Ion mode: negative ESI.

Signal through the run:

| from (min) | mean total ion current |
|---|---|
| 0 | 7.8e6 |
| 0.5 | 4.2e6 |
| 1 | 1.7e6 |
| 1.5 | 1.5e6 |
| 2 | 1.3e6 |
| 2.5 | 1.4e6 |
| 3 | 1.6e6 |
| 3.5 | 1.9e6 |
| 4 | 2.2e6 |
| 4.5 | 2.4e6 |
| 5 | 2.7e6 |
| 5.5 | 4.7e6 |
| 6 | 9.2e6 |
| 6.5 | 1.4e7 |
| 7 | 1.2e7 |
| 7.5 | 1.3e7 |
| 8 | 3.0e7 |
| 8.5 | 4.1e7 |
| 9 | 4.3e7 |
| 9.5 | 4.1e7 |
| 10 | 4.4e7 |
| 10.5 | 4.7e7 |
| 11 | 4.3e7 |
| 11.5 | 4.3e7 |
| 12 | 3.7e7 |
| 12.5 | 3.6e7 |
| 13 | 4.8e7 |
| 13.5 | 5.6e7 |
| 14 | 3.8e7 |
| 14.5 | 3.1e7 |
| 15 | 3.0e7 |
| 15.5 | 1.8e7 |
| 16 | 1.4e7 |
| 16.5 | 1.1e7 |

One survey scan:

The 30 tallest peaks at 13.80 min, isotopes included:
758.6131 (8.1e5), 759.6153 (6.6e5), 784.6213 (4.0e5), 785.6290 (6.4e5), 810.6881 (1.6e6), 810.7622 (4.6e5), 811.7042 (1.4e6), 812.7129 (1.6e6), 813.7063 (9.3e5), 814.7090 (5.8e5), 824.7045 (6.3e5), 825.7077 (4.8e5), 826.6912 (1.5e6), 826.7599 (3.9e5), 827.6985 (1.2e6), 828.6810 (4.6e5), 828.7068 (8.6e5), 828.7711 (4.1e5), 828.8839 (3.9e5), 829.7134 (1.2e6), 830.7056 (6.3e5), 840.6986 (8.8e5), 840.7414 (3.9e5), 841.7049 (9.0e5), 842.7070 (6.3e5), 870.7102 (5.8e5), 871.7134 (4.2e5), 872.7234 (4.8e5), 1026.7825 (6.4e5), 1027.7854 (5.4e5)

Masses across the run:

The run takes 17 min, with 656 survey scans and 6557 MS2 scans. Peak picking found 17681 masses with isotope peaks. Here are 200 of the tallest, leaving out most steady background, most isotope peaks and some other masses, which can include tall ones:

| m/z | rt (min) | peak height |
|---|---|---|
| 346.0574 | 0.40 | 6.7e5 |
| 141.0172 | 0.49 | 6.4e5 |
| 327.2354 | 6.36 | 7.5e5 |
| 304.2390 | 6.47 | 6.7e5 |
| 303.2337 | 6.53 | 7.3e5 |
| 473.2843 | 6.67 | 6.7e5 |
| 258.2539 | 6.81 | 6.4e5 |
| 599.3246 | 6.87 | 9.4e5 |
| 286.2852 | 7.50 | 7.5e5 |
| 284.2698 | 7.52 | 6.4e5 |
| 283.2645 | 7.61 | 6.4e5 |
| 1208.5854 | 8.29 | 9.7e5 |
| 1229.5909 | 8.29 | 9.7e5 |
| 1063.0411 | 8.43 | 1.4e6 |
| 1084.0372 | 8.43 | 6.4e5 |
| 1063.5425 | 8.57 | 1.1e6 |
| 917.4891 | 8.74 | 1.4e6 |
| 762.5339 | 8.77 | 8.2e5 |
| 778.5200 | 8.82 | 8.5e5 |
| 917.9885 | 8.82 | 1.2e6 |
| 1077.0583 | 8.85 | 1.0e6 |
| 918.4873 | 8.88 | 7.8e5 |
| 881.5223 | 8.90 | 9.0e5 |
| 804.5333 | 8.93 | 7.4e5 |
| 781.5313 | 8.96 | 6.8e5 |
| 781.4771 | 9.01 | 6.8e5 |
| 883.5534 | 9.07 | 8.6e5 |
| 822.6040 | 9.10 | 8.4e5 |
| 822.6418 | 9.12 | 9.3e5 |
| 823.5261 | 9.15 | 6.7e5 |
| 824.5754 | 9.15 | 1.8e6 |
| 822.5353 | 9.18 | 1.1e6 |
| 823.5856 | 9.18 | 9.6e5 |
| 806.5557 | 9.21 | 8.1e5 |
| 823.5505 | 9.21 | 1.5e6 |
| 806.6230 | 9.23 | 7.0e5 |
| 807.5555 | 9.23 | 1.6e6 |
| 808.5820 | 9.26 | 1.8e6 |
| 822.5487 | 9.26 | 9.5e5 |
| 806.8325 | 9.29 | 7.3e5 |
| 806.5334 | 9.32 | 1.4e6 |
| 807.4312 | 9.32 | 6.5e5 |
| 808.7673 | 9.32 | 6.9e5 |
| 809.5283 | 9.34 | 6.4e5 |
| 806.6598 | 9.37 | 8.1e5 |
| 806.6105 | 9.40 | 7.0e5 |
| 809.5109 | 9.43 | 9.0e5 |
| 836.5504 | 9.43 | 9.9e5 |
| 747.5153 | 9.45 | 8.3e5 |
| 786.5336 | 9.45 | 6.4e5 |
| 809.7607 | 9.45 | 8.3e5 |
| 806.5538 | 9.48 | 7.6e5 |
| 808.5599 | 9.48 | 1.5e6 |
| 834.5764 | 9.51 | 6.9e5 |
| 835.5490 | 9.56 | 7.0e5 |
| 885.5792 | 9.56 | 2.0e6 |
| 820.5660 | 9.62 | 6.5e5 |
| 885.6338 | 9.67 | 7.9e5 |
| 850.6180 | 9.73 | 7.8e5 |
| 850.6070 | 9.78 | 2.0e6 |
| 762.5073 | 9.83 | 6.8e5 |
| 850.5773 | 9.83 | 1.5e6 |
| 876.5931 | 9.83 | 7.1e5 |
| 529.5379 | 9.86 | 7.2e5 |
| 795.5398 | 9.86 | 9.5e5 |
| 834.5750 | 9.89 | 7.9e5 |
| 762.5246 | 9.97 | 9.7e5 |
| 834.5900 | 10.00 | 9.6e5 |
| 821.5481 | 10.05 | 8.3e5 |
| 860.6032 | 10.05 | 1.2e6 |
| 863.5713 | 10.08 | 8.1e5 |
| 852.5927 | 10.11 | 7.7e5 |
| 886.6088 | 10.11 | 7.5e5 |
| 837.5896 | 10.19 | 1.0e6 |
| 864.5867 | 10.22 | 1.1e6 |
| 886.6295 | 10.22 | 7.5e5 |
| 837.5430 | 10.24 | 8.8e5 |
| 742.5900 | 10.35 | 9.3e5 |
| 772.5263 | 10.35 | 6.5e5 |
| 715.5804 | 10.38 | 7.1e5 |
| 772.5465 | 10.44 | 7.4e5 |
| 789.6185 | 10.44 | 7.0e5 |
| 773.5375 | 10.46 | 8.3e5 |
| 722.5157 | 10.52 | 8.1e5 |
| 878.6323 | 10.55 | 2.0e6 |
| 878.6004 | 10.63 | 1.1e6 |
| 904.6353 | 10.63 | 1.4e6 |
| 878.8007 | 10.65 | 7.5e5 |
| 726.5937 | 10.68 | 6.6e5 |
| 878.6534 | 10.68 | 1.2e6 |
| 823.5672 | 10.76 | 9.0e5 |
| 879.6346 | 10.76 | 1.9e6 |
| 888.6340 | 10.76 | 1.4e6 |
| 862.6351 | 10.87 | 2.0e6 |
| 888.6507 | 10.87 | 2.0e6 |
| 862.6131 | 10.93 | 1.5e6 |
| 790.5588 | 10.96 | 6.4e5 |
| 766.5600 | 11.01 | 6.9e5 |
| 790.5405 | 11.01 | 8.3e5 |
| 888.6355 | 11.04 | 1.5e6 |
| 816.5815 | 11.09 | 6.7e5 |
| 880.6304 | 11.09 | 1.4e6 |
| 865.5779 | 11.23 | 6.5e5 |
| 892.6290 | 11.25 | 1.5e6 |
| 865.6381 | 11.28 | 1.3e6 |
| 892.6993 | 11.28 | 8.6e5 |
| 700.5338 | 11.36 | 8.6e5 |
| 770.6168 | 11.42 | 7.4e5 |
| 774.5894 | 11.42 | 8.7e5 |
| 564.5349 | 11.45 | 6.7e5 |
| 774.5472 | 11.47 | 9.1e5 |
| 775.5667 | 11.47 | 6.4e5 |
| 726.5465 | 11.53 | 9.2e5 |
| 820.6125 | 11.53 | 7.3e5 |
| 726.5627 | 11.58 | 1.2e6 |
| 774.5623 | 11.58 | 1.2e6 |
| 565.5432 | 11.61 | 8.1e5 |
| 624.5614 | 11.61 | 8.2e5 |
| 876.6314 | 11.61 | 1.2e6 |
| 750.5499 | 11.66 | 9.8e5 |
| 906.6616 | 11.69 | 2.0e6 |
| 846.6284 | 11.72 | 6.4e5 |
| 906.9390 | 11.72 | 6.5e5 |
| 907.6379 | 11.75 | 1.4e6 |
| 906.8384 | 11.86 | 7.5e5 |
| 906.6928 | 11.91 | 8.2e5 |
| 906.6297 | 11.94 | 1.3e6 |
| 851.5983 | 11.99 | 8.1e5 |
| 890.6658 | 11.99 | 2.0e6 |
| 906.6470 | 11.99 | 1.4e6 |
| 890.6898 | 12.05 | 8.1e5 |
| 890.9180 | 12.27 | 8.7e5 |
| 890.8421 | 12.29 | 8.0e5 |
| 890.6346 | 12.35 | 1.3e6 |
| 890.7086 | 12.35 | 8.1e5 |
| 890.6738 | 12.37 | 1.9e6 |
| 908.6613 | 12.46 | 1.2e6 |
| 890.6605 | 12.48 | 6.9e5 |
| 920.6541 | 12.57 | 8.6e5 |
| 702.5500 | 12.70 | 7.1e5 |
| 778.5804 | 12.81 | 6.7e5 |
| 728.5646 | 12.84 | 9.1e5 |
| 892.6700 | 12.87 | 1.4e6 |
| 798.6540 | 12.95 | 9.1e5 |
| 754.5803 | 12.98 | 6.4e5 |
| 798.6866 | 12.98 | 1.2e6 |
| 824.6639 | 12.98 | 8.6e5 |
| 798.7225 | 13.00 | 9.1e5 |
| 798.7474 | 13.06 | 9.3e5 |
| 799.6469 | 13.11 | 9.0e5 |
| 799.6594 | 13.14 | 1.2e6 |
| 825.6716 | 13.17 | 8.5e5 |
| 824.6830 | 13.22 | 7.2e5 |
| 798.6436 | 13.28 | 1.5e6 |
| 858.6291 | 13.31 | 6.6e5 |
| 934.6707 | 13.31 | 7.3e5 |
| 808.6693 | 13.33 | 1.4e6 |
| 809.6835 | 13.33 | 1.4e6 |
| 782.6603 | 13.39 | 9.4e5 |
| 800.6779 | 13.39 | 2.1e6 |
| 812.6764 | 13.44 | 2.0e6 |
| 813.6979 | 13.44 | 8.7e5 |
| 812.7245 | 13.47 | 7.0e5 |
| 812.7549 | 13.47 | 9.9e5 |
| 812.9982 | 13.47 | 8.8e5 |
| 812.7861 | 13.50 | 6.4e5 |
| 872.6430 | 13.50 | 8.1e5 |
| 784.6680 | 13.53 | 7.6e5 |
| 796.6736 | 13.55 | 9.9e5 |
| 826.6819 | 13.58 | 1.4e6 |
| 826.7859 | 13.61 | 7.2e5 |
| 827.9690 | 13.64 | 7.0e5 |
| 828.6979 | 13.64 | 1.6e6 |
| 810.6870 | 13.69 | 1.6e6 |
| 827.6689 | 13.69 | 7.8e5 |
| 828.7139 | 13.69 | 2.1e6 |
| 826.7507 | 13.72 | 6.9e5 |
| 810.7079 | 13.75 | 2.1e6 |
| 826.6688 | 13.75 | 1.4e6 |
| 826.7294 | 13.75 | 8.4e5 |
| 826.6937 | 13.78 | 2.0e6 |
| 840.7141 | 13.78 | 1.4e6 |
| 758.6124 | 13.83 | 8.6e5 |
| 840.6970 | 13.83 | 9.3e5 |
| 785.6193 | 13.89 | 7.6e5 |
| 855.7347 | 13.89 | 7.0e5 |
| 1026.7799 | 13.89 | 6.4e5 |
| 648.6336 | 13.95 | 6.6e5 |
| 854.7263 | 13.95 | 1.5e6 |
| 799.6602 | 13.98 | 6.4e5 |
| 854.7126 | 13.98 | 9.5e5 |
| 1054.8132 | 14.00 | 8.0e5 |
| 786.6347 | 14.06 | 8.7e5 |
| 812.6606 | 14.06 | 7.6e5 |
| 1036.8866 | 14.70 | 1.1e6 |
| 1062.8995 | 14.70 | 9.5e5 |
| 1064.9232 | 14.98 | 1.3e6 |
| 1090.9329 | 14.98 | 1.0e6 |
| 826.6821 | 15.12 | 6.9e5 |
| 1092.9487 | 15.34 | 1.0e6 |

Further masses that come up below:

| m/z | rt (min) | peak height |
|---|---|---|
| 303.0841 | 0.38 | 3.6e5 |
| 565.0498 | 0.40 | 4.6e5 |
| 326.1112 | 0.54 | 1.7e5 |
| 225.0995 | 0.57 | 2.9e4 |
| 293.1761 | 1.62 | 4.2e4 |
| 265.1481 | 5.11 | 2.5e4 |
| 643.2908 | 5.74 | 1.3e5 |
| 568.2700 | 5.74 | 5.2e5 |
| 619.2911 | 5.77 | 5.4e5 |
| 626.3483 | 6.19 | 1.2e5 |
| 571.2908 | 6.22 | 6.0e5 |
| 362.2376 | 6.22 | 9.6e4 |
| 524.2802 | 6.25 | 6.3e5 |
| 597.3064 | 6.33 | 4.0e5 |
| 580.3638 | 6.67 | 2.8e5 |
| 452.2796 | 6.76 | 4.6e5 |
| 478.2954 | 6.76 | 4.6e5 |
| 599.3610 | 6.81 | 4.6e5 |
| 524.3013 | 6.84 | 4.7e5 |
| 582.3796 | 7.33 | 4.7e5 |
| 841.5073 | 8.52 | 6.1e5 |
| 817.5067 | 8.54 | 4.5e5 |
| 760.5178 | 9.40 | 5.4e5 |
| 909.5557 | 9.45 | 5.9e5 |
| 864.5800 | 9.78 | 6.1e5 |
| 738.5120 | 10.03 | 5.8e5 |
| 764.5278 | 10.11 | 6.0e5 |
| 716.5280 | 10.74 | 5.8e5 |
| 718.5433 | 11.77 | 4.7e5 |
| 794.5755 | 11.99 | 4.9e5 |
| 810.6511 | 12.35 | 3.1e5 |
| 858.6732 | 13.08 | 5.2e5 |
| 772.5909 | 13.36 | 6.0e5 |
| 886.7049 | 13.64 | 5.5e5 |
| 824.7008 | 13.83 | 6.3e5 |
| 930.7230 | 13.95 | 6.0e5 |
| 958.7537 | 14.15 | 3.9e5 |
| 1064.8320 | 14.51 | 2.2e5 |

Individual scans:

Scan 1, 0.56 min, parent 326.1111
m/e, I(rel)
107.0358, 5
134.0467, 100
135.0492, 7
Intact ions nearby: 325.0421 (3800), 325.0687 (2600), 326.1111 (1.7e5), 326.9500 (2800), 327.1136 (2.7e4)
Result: Likely Adenosine, Nc1ncnc2c1ncn2C1OC(CO)C(O)C1O (C10H13N5O4, [M+CH3COO]-). Likely class: Purine nucleosides.
Structure candidates for C10H13N5O4 [M+CH3COO]-, most likely first: Adenosine, Nc1ncnc2c1ncn2C1OC(CO)C(O)C1O, p=0.71 | something else, p=0.29

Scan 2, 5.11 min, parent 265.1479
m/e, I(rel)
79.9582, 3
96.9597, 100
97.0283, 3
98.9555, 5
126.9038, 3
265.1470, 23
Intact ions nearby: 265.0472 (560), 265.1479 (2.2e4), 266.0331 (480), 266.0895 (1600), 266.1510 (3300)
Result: [M-H]- of C12H26O4S; probably Dodecyl sulfate, CCCCCCCCCCCCOS(=O)(=O)O or a near isomer. Likely class: Organic sulfuric acids and derivatives.

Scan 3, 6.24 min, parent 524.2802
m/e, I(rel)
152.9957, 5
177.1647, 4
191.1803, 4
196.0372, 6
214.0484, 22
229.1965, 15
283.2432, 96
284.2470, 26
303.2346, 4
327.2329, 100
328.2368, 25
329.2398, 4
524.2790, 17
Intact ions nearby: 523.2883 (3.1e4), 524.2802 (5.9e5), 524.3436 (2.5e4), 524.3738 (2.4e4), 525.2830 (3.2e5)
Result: LPE 22:6, C27H44NO7P, [M-H]-; lysophosphatidylethanolamine by its class-specific fragments. The chain is known only by its carbons and double bonds.

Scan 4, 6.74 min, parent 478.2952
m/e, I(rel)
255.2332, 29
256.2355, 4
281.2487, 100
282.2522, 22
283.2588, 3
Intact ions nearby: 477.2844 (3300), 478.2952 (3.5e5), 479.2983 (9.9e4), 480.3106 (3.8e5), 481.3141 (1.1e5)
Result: Level 3: LPE 18:1 | C23H46NO7P | [M-H]-. The chain is known only by its carbons and double bonds.

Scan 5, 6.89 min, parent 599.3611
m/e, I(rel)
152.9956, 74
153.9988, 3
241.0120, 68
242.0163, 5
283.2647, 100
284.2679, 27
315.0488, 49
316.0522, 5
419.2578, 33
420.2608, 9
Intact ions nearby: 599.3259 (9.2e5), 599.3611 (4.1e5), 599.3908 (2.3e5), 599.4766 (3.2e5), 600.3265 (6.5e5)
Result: Tentatively the lipid LPI O-19:0 (C28H57O11P, [M-H]-). The spectrum may be mixed.

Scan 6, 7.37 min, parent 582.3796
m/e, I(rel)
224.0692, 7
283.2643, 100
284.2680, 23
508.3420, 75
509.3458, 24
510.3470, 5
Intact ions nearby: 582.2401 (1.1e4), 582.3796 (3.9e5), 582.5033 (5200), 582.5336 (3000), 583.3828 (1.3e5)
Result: C26H54NO7P, seen as [M+CH3COO]-: LPC 18:0.

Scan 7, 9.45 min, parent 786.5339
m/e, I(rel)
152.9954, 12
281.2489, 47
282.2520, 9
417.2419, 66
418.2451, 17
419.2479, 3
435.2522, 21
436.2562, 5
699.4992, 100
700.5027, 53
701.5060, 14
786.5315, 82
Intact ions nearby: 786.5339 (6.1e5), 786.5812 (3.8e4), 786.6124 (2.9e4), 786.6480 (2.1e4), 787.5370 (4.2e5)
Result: Level 3: PS 18:1_18:1 | C42H78NO10P | [M-H]-.

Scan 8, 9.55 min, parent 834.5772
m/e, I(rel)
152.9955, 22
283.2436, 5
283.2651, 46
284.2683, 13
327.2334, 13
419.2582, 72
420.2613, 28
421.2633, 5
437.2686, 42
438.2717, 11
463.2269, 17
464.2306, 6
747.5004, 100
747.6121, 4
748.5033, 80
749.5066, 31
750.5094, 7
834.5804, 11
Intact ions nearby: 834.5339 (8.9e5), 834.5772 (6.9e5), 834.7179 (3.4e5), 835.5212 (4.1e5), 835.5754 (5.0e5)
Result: [M-H]- of C44H85NO11S. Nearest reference: SHexCer 38:1;O2; the fit is partial.

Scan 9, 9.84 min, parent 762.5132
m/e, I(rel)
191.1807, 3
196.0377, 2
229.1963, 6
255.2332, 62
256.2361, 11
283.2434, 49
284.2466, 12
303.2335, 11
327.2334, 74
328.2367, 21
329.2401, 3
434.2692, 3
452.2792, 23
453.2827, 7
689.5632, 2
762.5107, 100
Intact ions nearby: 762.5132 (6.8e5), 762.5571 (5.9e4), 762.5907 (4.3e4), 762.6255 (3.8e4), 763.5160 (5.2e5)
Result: Level 3: PE 16:0_22:6 | C43H74NO8P | [M-H]-.

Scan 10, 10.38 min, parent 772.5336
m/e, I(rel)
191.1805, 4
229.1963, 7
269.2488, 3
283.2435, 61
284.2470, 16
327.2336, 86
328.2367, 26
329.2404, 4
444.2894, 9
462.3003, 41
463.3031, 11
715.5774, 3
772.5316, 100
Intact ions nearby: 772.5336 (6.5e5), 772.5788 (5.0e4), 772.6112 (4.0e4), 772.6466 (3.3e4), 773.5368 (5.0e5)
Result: Tentatively the lipid PE O-40:8 (C45H76NO7P, [M-H]-).

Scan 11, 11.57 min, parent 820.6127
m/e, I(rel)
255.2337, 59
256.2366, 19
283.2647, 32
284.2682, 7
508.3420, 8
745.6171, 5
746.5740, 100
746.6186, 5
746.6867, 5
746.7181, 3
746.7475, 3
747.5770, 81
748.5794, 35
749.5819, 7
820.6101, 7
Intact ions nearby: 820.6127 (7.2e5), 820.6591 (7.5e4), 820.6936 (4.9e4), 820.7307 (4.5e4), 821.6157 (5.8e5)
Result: Level 3: PC 16:0_18:0 | C42H84NO8P | [M+CH3COO]-.

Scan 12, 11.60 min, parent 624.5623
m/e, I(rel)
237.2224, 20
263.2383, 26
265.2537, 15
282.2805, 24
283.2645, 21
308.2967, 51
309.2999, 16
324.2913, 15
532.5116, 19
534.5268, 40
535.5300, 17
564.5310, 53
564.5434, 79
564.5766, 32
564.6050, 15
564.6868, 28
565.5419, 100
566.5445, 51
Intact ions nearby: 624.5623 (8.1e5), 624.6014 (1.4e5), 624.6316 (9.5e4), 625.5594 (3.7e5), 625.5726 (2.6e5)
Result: Tentatively the lipid Cer 36:1;O2 (C36H71NO3, [M+CH3COO]-).

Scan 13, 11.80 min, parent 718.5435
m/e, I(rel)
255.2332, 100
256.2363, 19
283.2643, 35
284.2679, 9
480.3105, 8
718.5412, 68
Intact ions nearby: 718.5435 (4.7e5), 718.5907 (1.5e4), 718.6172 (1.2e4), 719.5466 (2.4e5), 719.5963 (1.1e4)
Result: phosphatidylethanolamine; PE 16:0_18:0; C39H78NO8P; [M-H]-.

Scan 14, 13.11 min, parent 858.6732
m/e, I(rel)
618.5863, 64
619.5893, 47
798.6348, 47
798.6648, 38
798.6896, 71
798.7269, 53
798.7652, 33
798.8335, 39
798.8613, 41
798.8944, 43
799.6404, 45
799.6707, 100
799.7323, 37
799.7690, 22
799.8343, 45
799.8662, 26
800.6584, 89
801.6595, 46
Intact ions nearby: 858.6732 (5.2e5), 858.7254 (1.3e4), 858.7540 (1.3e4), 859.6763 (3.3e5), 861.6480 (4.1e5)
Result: Probably HexCer 40:1;O3, C46H89NO9, as [M+CH3COO]-.

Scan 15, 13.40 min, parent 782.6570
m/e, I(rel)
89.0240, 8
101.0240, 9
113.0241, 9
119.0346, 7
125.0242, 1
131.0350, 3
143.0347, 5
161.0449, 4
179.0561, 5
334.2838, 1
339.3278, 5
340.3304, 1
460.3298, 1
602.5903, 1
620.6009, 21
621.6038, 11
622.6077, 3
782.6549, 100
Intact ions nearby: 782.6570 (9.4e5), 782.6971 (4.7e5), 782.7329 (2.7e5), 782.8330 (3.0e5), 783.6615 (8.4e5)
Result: [M-H]- of HexCer 40:1;O2, C46H89NO8.

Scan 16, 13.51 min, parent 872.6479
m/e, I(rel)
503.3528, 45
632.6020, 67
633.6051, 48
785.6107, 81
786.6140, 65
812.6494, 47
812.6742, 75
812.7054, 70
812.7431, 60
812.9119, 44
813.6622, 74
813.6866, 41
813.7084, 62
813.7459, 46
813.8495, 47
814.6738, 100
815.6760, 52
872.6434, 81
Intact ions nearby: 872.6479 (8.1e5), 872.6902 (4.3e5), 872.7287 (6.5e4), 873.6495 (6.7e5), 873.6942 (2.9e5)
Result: [M-H]- of PS 42:1, C48H92NO10P (rule-based lipid annotation).

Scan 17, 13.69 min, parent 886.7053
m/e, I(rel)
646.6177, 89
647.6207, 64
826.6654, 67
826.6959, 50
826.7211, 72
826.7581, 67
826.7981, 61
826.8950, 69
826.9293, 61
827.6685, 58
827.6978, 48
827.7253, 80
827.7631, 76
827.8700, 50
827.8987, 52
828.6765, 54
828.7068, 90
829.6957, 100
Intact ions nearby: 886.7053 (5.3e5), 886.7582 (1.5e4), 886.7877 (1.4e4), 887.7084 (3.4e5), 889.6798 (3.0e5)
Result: Probably HexCer 42:1;O3, C48H93NO9, as [M+CH3COO]-. Much of the strong signal is not assigned to this ion.

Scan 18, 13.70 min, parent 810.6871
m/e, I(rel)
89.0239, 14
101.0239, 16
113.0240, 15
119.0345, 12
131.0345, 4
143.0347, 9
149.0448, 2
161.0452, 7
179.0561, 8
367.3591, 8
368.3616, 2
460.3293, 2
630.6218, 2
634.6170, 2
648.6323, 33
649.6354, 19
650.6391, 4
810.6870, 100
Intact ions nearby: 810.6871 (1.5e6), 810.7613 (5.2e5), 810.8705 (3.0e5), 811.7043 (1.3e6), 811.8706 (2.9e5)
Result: [M-H]- of HexCer 42:1;O2, C48H93NO8.

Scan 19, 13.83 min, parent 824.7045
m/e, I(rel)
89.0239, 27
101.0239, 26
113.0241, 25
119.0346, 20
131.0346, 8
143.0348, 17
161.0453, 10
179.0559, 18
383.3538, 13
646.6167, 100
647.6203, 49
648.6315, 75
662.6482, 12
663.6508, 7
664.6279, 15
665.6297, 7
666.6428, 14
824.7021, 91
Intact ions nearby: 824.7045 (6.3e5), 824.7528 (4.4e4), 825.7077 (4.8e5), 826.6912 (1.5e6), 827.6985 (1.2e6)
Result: Precursor loses C6H10O5 to 662.6482. Probably HexCer 43:1;O2, C49H95NO8, as [M-H]-.

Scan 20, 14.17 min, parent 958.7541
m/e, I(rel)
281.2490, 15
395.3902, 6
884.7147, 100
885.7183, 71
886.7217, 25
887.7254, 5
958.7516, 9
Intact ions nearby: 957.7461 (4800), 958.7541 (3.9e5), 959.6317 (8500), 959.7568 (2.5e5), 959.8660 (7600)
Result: [M+CH3COO]- of PC 44:1, C52H102NO8P.

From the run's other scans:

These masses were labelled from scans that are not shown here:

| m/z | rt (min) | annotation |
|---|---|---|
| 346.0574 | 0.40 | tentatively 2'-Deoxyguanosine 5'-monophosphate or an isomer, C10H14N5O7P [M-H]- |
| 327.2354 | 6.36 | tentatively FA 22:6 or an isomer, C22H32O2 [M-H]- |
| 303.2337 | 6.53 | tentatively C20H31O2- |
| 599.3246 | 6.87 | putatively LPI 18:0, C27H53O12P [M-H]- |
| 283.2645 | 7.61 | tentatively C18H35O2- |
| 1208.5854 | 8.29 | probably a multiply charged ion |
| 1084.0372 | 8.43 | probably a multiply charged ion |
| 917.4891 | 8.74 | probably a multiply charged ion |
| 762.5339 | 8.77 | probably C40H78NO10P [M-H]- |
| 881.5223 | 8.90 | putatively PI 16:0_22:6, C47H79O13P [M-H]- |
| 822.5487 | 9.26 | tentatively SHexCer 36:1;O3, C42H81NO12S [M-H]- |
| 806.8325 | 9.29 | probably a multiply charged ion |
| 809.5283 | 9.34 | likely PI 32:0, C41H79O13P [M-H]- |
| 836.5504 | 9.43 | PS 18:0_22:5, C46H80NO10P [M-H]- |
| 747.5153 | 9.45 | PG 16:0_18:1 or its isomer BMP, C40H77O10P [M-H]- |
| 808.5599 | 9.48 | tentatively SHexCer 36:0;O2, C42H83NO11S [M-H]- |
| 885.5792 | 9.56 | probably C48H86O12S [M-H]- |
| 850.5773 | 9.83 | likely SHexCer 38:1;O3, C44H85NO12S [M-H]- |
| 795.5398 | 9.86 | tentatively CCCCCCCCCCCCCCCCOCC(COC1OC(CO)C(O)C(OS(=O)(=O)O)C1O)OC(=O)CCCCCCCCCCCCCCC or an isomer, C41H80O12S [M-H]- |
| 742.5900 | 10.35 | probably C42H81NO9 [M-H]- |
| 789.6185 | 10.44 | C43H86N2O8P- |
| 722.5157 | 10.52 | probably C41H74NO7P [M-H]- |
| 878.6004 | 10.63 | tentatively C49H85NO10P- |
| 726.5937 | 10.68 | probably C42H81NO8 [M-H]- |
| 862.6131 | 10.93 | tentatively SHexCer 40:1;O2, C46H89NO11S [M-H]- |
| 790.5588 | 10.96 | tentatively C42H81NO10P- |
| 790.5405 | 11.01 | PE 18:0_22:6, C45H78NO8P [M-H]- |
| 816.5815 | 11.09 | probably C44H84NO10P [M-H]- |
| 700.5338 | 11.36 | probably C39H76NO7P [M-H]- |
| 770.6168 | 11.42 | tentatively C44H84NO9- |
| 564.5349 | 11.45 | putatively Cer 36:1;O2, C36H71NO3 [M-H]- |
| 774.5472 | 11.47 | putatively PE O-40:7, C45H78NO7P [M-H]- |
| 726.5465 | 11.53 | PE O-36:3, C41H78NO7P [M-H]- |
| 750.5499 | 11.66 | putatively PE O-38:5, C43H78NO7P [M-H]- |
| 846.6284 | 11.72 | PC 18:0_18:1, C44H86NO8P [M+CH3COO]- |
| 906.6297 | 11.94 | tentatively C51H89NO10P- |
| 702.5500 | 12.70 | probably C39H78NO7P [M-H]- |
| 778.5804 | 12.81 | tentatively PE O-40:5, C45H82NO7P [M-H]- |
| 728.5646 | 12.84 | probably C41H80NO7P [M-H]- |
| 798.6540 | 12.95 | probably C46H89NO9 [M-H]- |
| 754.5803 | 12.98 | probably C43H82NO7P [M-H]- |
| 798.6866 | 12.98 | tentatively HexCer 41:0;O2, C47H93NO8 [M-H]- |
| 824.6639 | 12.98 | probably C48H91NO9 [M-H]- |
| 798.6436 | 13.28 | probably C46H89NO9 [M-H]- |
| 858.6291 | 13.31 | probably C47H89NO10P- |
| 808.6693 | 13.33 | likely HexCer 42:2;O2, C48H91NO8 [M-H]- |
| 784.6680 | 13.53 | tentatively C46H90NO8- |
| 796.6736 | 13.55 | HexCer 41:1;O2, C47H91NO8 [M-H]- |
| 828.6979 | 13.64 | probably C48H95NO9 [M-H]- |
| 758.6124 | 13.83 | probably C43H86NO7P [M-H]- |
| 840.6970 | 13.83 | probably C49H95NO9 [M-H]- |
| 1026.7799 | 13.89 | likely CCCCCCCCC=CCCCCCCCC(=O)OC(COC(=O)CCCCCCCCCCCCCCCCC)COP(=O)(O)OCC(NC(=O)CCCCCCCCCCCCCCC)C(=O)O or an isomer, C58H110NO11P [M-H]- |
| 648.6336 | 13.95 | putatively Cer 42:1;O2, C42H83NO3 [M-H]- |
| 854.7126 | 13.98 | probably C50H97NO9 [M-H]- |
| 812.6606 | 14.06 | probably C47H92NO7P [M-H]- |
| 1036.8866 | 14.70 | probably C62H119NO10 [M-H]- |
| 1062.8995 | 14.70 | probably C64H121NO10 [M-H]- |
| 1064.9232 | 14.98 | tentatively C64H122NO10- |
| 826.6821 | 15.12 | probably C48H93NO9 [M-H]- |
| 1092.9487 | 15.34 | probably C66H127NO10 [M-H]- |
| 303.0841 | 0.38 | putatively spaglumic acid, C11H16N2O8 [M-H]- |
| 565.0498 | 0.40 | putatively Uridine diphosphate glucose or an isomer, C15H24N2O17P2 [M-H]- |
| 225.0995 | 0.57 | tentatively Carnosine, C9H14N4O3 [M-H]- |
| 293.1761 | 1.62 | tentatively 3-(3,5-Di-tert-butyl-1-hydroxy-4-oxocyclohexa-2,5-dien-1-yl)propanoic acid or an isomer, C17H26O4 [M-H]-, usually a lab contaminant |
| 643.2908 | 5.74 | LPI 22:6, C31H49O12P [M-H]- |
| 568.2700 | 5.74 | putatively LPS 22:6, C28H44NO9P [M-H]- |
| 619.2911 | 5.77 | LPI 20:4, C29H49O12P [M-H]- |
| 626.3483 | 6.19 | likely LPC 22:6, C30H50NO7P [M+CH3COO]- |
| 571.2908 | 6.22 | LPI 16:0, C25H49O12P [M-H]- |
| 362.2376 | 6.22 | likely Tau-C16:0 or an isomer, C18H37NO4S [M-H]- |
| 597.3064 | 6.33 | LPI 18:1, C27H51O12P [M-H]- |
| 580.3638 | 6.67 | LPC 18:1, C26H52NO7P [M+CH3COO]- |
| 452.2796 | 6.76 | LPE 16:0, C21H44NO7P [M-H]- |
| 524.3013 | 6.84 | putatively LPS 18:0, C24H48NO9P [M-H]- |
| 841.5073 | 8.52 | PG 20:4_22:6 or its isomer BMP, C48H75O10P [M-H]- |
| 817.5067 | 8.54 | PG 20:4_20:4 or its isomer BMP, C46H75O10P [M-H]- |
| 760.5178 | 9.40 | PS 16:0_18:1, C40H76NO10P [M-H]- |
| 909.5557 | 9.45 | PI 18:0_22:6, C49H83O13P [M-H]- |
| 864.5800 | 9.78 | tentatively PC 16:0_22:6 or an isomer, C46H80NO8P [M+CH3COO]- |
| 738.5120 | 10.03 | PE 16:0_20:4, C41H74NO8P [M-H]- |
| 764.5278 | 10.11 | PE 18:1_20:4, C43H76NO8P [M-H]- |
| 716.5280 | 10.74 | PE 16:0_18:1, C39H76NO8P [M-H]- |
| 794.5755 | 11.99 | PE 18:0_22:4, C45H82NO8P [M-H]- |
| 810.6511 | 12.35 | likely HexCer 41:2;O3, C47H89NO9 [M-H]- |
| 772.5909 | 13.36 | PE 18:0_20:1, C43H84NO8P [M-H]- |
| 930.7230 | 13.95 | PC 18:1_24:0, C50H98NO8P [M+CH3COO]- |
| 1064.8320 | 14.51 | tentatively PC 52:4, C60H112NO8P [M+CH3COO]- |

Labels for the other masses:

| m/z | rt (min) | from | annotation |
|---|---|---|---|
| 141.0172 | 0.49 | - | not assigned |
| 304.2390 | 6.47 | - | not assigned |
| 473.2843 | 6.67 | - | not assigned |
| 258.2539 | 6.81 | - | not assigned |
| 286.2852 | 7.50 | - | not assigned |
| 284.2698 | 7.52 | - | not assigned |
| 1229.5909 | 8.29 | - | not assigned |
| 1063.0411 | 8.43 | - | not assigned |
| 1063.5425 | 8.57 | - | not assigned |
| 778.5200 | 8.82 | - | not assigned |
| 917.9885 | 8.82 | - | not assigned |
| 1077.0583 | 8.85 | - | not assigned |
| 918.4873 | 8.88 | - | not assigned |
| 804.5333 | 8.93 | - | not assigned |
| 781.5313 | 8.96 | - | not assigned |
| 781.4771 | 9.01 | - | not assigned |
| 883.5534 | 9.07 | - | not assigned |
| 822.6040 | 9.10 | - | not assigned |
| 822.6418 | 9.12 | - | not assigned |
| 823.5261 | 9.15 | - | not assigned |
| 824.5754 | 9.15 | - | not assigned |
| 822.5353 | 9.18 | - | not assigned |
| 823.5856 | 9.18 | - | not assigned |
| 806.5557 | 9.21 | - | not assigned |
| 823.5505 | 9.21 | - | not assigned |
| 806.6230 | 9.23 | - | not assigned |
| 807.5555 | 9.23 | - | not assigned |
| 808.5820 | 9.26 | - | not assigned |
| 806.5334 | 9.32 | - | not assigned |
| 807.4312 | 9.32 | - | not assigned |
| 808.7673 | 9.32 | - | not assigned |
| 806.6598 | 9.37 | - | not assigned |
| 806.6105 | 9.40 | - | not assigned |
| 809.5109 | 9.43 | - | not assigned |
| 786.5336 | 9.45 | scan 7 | PS 18:1_18:1, C42H78NO10P [M-H]- |
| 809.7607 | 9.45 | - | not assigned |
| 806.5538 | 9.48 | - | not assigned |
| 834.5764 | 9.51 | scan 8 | tentatively SHexCer 38:1;O2 or an isomer, C44H85NO11S [M-H]- |
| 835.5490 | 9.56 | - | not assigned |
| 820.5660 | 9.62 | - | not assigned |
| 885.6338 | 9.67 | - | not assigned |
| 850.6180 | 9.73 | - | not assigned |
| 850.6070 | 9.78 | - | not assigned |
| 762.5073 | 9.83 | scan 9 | PE 16:0_22:6, C43H74NO8P [M-H]- |
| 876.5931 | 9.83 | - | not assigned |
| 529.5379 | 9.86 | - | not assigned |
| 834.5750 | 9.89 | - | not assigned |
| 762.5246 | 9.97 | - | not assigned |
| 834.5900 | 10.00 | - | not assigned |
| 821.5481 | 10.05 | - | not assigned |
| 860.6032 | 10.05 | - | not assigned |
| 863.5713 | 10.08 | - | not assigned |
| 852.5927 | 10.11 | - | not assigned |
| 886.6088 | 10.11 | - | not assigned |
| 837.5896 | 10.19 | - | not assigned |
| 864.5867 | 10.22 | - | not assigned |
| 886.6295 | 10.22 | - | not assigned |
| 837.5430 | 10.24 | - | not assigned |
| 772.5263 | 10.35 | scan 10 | tentatively PE O-40:8, C45H76NO7P [M-H]- |
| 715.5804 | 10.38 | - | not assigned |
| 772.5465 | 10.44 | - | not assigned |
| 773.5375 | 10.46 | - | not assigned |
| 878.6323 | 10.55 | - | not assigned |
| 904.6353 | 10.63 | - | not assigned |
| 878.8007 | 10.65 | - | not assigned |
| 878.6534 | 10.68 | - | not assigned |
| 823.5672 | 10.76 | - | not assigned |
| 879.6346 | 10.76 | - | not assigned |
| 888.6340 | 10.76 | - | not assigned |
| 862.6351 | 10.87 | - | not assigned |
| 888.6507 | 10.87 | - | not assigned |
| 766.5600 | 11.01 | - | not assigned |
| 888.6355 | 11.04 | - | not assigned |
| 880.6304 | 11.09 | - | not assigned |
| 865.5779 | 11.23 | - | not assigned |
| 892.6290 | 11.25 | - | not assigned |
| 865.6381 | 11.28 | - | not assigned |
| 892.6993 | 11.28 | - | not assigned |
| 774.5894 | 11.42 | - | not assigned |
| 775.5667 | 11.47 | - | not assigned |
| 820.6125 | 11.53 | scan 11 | PC 16:0_18:0, C42H84NO8P [M+CH3COO]- |
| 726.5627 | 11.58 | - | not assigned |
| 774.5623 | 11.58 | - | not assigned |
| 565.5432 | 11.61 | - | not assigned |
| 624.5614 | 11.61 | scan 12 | tentatively Cer 36:1;O2, C36H71NO3 [M+CH3COO]- |
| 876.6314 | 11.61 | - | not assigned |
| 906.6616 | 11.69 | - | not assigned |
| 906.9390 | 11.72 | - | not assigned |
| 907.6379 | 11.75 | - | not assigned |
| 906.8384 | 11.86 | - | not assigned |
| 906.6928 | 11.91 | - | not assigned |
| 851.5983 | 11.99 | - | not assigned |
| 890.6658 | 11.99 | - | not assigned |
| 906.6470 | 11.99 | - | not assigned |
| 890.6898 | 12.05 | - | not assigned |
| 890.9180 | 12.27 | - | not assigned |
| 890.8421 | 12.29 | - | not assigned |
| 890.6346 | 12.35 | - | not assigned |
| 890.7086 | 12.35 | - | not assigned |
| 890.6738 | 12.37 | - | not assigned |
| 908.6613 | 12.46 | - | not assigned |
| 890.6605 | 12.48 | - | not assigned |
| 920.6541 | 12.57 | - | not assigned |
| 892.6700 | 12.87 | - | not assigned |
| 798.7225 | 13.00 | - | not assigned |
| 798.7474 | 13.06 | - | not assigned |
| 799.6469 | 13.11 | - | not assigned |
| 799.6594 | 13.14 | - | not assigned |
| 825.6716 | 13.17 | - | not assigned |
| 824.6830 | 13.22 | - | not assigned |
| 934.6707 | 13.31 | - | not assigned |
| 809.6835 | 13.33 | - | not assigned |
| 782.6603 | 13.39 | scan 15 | HexCer 40:1;O2, C46H89NO8 [M-H]- |
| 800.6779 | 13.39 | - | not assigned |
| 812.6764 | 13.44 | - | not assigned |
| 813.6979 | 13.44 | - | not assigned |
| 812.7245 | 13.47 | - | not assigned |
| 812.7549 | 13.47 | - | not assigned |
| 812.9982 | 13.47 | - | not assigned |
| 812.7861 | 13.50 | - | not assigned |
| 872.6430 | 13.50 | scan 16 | PS 42:1, C48H92NO10P [M-H]- |
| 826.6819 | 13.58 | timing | probably [M-H]- of the molecule that gives 886.7049 (likely HexCer 42:1;O3) |
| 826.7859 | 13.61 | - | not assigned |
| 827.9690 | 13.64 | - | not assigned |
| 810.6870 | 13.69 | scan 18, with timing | HexCer 42:1;O2, C48H93NO8 [M-H]-, though it may just be [M-H-H2O]- of the molecule that gives 828.6979 (C48H95NO9) |
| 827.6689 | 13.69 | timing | probably an in-source fragment of the molecule that gives 886.7049 (likely HexCer 42:1;O3) |
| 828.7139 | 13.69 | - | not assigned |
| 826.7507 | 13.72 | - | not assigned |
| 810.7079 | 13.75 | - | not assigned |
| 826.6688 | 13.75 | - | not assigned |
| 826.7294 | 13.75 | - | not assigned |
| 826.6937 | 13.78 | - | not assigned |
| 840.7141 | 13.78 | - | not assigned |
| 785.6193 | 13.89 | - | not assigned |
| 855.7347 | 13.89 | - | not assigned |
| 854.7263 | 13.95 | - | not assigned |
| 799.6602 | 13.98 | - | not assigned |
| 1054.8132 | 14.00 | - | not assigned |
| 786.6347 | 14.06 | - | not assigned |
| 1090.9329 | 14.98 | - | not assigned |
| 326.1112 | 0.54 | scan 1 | likely Adenosine, C10H13N5O4 [M+CH3COO]- |
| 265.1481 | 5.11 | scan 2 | likely Dodecyl sulfate or an isomer, C12H26O4S [M-H]-, usually a lab contaminant |
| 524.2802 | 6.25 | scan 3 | LPE 22:6, C27H44NO7P [M-H]- |
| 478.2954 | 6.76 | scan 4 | LPE 18:1, C23H46NO7P [M-H]- |
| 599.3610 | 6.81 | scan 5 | tentatively LPI O-19:0, C28H57O11P [M-H]- (the spectrum may be mixed) |
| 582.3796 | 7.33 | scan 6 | putatively LPC 18:0, C26H54NO7P [M+CH3COO]- |
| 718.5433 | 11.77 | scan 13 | PE 16:0_18:0, C39H78NO8P [M-H]- |
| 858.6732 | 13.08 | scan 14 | likely HexCer 40:1;O3, C46H89NO9 [M+CH3COO]- |
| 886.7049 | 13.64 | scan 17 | likely HexCer 42:1;O3, C48H93NO9 [M+CH3COO]- (the spectrum may be mixed) |
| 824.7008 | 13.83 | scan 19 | likely HexCer 43:1;O2, C49H95NO8 [M-H]- |
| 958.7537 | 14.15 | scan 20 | PC 44:1, C52H102NO8P [M+CH3COO]- |

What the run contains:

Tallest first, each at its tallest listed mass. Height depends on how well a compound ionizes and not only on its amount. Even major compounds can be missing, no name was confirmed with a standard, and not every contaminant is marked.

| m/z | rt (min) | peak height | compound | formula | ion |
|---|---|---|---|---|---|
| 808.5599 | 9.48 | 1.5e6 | tentatively SHexCer 36:0;O2 | C42H83NO11S | [M-H]- |
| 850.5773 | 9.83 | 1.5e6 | likely SHexCer 38:1;O3 | C44H85NO12S | [M-H]- |
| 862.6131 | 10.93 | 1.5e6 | tentatively SHexCer 40:1;O2 | C46H89NO11S | [M-H]- |
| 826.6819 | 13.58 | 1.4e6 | likely HexCer 42:1;O3 (the spectrum may be mixed) | C48H93NO9 | probably [M-H]- |
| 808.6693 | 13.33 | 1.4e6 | likely HexCer 42:2;O2 | C48H91NO8 | [M-H]- |
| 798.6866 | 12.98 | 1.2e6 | tentatively HexCer 41:0;O2 | C47H93NO8 | [M-H]- |
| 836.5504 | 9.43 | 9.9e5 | PS 18:0_22:5 | C46H80NO10P | [M-H]- |
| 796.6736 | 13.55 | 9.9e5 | HexCer 41:1;O2 | C47H91NO8 | [M-H]- |
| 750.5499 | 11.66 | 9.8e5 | putatively PE O-38:5 | C43H78NO7P | [M-H]- |
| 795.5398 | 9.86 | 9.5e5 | tentatively CCCCCCCCCCCCCCCCOCC(COC1OC(CO)C(O)C(OS(=O)(=O)O)C1O)OC(=O)CCCCCCCCCCCCCCC or an isomer | C41H80O12S | [M-H]- |
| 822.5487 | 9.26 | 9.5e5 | tentatively SHexCer 36:1;O3 | C42H81NO12S | [M-H]- |
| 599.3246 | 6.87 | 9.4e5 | putatively LPI 18:0 | C27H53O12P | [M-H]- |
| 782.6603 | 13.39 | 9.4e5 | HexCer 40:1;O2 | C46H89NO8 | [M-H]- |
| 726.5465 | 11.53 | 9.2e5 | PE O-36:3 | C41H78NO7P | [M-H]- |
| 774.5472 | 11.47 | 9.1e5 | putatively PE O-40:7 | C45H78NO7P | [M-H]- |
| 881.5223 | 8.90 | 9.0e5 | putatively PI 16:0_22:6 | C47H79O13P | [M-H]- |
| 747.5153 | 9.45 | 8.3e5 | PG 16:0_18:1 or its isomer BMP | C40H77O10P | [M-H]- |
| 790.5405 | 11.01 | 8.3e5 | PE 18:0_22:6 | C45H78NO8P | [M-H]- |
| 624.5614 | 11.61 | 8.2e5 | tentatively Cer 36:1;O2 | C36H71NO3 | [M+CH3COO]- |
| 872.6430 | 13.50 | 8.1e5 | PS 42:1 | C48H92NO10P | [M-H]- |
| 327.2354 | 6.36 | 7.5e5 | tentatively FA 22:6 or an isomer | C22H32O2 | [M-H]- |
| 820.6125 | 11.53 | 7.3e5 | PC 16:0_18:0 | C42H84NO8P | [M+CH3COO]- |
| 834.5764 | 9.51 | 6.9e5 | tentatively SHexCer 38:1;O2 or an isomer | C44H85NO11S | [M-H]- |
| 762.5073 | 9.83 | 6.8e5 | PE 16:0_22:6 | C43H74NO8P | [M-H]- |
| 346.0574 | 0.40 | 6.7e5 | tentatively 2'-Deoxyguanosine 5'-monophosphate or an isomer | C10H14N5O7P | [M-H]- |
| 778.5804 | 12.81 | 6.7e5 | tentatively PE O-40:5 | C45H82NO7P | [M-H]- |
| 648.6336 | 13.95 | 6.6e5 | putatively Cer 42:1;O2 | C42H83NO3 | [M-H]- |
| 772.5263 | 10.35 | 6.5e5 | tentatively PE O-40:8 | C45H76NO7P | [M-H]- |
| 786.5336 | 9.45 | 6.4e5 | PS 18:1_18:1 | C42H78NO10P | [M-H]- |
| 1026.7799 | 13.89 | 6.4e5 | likely CCCCCCCCC=CCCCCCCCC(=O)OC(COC(=O)CCCCCCCCCCCCCCCCC)COP(=O)(O)OCC(NC(=O)CCCCCCCCCCCCCCC)C(=O)O or an isomer | C58H110NO11P | [M-H]- |
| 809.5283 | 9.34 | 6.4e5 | likely PI 32:0 | C41H79O13P | [M-H]- |
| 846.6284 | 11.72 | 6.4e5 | PC 18:0_18:1 | C44H86NO8P | [M+CH3COO]- |
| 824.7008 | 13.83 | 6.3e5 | likely HexCer 43:1;O2 | C49H95NO8 | [M-H]- |
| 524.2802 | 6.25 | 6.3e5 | LPE 22:6 | C27H44NO7P | [M-H]- |
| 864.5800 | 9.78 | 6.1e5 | tentatively PC 16:0_22:6 or an isomer | C46H80NO8P | [M+CH3COO]- |
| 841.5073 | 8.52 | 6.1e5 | PG 20:4_22:6 or its isomer BMP | C48H75O10P | [M-H]- |
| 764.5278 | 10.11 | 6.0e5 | PE 18:1_20:4 | C43H76NO8P | [M-H]- |
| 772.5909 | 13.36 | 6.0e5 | PE 18:0_20:1 | C43H84NO8P | [M-H]- |
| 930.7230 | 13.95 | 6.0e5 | PC 18:1_24:0 | C50H98NO8P | [M+CH3COO]- |
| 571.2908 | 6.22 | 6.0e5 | LPI 16:0 | C25H49O12P | [M-H]- |
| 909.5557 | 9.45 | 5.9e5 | PI 18:0_22:6 | C49H83O13P | [M-H]- |
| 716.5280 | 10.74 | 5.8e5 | PE 16:0_18:1 | C39H76NO8P | [M-H]- |
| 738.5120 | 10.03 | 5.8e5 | PE 16:0_20:4 | C41H74NO8P | [M-H]- |
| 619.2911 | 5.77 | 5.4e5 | LPI 20:4 | C29H49O12P | [M-H]- |
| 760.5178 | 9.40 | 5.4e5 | PS 16:0_18:1 | C40H76NO10P | [M-H]- |
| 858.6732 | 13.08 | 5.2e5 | likely HexCer 40:1;O3 | C46H89NO9 | [M+CH3COO]- |
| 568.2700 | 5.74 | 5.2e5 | putatively LPS 22:6 | C28H44NO9P | [M-H]- |
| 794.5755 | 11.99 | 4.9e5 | PE 18:0_22:4 | C45H82NO8P | [M-H]- |
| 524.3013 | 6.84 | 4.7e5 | putatively LPS 18:0 | C24H48NO9P | [M-H]- |
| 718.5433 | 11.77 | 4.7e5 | PE 16:0_18:0 | C39H78NO8P | [M-H]- |
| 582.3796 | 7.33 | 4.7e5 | putatively LPC 18:0 | C26H54NO7P | [M+CH3COO]- |
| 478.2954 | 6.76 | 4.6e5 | LPE 18:1 | C23H46NO7P | [M-H]- |
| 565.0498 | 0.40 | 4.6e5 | putatively Uridine diphosphate glucose or an isomer | C15H24N2O17P2 | [M-H]- |
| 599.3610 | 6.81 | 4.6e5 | tentatively LPI O-19:0 (the spectrum may be mixed) | C28H57O11P | [M-H]- |
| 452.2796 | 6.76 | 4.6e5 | LPE 16:0 | C21H44NO7P | [M-H]- |
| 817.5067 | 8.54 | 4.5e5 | PG 20:4_20:4 or its isomer BMP | C46H75O10P | [M-H]- |
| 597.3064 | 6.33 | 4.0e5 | LPI 18:1 | C27H51O12P | [M-H]- |
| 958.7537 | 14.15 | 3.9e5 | PC 44:1 | C52H102NO8P | [M+CH3COO]- |
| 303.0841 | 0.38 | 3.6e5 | putatively spaglumic acid | C11H16N2O8 | [M-H]- |
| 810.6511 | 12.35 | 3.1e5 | likely HexCer 41:2;O3 | C47H89NO9 | [M-H]- |
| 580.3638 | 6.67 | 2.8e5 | LPC 18:1 | C26H52NO7P | [M+CH3COO]- |
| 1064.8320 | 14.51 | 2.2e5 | tentatively PC 52:4 | C60H112NO8P | [M+CH3COO]- |
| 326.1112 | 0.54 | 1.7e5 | likely Adenosine | C10H13N5O4 | [M+CH3COO]- |
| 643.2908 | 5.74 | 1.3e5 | LPI 22:6 | C31H49O12P | [M-H]- |
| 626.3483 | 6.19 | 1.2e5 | likely LPC 22:6 | C30H50NO7P | [M+CH3COO]- |
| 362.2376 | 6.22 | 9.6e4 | likely Tau-C16:0 or an isomer | C18H37NO4S | [M-H]- |
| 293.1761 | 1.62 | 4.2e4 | tentatively 3-(3,5-Di-tert-butyl-1-hydroxy-4-oxocyclohexa-2,5-dien-1-yl)propanoic acid or an isomer, usually a lab contaminant | C17H26O4 | [M-H]- |
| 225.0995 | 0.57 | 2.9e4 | tentatively Carnosine | C9H14N4O3 | [M-H]- |
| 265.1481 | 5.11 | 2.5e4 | likely Dodecyl sulfate or an isomer, usually a lab contaminant | C12H26O4S | [M-H]- |